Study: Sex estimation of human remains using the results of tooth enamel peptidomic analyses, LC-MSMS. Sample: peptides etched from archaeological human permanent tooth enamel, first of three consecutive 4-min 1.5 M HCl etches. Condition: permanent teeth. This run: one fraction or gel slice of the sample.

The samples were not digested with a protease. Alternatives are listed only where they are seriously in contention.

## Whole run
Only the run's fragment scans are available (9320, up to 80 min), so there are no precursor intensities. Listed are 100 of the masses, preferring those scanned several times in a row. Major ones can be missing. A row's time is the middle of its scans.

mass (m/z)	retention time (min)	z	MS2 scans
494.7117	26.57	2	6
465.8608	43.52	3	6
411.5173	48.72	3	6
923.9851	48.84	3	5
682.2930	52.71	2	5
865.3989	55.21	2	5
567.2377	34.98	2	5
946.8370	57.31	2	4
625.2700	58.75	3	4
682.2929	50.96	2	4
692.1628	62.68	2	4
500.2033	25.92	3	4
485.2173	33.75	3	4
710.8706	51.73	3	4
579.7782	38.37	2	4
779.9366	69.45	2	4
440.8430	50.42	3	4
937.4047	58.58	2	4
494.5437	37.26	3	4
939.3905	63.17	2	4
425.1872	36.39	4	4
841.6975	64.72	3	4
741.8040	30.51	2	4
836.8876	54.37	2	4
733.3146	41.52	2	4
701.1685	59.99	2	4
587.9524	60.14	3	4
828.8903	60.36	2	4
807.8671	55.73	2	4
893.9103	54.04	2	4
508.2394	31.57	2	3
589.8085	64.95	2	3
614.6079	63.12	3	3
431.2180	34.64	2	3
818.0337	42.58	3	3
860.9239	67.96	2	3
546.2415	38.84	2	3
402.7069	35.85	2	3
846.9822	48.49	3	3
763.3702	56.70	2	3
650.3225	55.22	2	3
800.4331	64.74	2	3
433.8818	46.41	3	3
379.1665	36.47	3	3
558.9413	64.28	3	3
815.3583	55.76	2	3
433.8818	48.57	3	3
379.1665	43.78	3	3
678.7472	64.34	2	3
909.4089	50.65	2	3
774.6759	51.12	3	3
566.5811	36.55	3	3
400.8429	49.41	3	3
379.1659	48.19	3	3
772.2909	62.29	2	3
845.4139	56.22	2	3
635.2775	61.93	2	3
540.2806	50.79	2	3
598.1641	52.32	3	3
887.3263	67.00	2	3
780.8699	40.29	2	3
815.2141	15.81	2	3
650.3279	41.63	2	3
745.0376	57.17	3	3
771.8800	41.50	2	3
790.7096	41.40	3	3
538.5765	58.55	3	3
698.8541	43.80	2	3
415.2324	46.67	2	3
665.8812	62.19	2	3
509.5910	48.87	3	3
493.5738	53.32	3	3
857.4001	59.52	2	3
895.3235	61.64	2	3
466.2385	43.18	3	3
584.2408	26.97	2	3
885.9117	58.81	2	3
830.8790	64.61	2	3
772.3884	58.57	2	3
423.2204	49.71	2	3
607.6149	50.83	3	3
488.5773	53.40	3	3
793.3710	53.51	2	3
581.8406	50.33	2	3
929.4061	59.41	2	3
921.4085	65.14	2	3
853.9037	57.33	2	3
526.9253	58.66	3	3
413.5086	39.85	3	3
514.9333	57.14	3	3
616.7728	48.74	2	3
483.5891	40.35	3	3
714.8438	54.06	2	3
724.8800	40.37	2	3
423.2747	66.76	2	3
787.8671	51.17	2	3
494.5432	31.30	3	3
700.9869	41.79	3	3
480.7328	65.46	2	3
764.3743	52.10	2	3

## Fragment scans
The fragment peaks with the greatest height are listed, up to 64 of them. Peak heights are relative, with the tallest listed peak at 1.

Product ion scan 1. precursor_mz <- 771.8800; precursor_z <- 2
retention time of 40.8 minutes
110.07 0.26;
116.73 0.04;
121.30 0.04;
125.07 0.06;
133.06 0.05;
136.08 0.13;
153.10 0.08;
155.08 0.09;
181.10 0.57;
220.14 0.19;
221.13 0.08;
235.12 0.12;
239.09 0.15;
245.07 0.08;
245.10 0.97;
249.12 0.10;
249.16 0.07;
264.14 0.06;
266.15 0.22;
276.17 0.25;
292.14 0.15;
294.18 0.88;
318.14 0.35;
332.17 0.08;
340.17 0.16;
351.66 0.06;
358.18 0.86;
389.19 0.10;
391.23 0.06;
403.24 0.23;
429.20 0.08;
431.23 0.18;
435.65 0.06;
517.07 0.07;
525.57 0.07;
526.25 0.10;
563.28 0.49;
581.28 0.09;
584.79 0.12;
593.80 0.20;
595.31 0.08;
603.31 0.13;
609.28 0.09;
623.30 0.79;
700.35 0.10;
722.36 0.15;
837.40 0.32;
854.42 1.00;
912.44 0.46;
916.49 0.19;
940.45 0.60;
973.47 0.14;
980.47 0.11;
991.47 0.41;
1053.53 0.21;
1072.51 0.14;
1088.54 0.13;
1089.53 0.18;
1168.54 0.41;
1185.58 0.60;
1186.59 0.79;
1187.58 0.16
Ranked matches:
1. M[Oxidation]PLPPHPGHPGYIN | 99%
Peak annotations: 110.07 [imm(H)], 133.06 [y1], 136.08 [imm(Y)], 155.08 [int(PG)], 181.10 [b2-64], 235.12 [int(PH)], 245.10 [b2], 292.14 [int(HPG)], 294.18 [b3-64], 318.14 [int(PGY)], 332.17 [int(PPH)], 340.17 [b3-18], 358.18 [b3], 389.19 [int(PHPG)], 391.23 [b4-64], 431.23 [int(PGYI)], 526.25 [int(PHPGH)], 563.28 [y5], 584.79 [y11-17^2], 609.28 [int(PGHPGY)], 623.30 [int(PPHPGH)], 700.35 [y6], 837.40 [y8-17], 854.42 [y8], 980.47 [b9], 991.47 [y9], 1088.54 [y10], 1168.54 [y11-17], 1185.58 [y11], 1186.59 [y11+i]

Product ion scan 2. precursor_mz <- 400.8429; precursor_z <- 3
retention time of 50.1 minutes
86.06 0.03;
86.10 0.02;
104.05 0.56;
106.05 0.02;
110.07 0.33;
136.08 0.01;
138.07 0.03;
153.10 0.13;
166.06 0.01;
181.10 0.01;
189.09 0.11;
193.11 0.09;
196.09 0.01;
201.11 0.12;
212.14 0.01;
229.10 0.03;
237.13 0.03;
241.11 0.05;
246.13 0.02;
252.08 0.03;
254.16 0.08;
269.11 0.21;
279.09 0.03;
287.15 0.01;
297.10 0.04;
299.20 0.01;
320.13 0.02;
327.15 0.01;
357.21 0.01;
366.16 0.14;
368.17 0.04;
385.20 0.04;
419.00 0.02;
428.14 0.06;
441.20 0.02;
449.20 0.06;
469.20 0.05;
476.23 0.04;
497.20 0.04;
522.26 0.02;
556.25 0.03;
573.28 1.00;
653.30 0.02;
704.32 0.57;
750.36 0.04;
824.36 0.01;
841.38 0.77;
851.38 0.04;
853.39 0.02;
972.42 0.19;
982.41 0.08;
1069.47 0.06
Ranked matches:
1. MPMHMPRM[Oxidation]PG | 70%
2. MPMHMPRMP[Oxidation]G | 30%
Same sequence; the site is what is uncertain.
Peak annotations, assuming the first: 104.05 [imm(M)], 110.07 [imm(H)], 201.11 [a2], 229.10 [b2], 241.11 [int(MH-28)], 254.16 [int(PR)], 269.11 [int(MH)], 287.15 [y5^2], 320.13 [y3], 366.16 [int(PMH)], 385.20 [int(MPR)], 441.20 [b7^2], 469.20 [a4], 476.23 [y4], 497.20 [b4], 522.26 [int(HMPR)], 556.25 [y5-17], 573.28 [y5], 704.32 [y6], 750.36 [int(PMHMPR)], 824.36 [y7-17], 841.38 [y7], 972.42 [y8], 1069.47 [y9]

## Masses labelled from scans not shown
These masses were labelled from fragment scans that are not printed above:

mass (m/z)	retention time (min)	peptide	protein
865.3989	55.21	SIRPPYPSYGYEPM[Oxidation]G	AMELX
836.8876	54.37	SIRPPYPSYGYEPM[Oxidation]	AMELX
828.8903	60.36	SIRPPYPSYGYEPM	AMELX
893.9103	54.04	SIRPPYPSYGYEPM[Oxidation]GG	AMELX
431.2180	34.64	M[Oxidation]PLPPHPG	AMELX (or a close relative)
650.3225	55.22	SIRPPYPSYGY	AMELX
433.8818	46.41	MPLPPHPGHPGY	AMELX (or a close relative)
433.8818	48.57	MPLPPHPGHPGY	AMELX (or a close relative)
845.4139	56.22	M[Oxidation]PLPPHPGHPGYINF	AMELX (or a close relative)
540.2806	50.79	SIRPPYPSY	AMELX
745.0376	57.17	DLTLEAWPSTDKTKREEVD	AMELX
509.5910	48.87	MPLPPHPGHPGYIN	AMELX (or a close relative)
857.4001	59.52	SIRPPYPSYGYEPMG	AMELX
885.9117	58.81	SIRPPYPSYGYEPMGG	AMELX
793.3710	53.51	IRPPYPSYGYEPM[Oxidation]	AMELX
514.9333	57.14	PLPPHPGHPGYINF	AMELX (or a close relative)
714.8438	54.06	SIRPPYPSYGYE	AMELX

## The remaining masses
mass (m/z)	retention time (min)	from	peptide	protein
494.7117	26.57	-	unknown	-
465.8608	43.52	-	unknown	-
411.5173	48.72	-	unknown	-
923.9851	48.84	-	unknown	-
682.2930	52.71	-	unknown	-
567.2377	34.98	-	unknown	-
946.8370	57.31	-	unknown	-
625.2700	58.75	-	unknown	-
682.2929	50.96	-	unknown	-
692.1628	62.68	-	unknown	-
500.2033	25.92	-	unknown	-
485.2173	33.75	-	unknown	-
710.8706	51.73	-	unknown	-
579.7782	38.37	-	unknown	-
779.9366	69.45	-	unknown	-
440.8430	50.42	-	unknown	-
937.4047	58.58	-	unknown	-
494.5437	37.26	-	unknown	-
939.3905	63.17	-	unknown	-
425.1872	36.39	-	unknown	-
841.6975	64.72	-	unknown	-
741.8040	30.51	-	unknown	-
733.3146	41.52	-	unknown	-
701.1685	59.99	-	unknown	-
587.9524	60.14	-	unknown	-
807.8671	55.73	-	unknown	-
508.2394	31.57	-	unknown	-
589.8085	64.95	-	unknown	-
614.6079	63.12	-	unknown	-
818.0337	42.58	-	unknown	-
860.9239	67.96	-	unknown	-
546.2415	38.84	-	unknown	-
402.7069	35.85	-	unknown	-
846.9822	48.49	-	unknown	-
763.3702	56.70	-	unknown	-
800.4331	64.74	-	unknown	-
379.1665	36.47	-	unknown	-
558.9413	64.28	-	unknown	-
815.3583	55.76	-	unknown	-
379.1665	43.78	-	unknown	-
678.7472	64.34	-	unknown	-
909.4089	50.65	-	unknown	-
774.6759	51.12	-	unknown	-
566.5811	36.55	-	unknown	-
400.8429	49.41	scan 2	MPMHMPRM[Oxidation]PG (site uncertain)	ENAM
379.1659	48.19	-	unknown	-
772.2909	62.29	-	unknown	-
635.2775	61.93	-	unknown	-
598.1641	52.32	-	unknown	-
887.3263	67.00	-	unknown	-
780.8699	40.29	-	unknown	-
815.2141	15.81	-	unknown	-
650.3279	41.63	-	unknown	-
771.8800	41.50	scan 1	M[Oxidation]PLPPHPGHPGYIN	AMELX (or a close relative)
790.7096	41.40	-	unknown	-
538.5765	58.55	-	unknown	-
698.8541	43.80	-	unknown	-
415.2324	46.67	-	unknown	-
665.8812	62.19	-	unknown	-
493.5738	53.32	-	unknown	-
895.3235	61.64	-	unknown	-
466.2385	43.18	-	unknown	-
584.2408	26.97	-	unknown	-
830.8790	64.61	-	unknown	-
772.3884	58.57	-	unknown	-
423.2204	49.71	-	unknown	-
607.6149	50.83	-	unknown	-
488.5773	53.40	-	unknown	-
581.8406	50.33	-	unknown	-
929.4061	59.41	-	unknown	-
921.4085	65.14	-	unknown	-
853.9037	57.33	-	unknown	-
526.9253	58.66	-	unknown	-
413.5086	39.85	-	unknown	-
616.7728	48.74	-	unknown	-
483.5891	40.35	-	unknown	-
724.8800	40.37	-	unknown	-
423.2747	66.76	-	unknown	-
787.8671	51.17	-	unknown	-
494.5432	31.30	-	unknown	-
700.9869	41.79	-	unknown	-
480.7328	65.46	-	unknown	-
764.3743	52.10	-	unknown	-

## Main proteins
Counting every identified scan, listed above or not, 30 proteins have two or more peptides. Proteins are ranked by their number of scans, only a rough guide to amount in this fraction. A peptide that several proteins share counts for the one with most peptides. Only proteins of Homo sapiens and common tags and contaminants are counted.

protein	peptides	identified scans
Amelogenin, X isoform (AMELX, Q99217)	57	248
Enamelin (ENAM, Q9NRM1)	40	91
Ameloblastin (AMBN, Q9NP70)	17	24
Lysozyme C (LYZ, P00698, Gallus gallus), a common contaminant	15	21
Fibrinogen gamma chain (FGG, P02679)	9	14
Fibrinogen alpha chain (FGA, P02671)	11	13
Fibrinogen beta chain (FGB, P02675)	8	10
Apolipoprotein A-I (APOA1, P02647)	6	7
Apolipoprotein E (APOE, P02649)	6	6
Albumin (ALB, P02768)	6	6
Collagen alpha-1(XVII) chain (COL17A1, Q9UMD9)	6	6
Keratin, type II cytoskeletal 1 (KRT1, P04264), a common contaminant	6	6
Heat shock 70 kDa protein 1A (HSPA1A, P0DMV8)	5	6
Cytochrome c (CYCS, P62894, Bos taurus), a common contaminant	4	6
Keratin, type I cytoskeletal 9 (KRT9, P35527), a common contaminant	4	4
Histone H4 (H4C1, P62805)	3	4
Actin, cytoplasmic 2 (ACTG1, P63261) (or a close relative)	3	3
Prothrombin (F2, P00734)	3	3
Clusterin (CLU, P10909)	3	3
Complement C4-A (C4A, P0C0L4) (or a close relative)	3	3
Alpha-enolase (ENO1, P06733)	3	3
Alpha-1-antitrypsin (SERPINA1, P01009)	2	3
Albumin (ALB, P02769, Bos taurus), a common contaminant	2	3
Histone H2B type 1-D (H2BC5, P58876) (or a close relative)	2	2
Immunoglobulin heavy constant mu (IGHM, P01871) (or a close relative)	2	2
Glyceraldehyde-3-phosphate dehydrogenase, testis-specific (GAPDHS, O14556)	2	2
60 kDa heat shock protein, mitochondrial (HSPD1, P10809)	2	2
Vitronectin (VTN, P04004)	2	2
Tubulin alpha-1A chain (TUBA1A, Q71U36) (or a close relative)	2	2
Trypsin (P00761, Sus scrofa), a common contaminant	2	2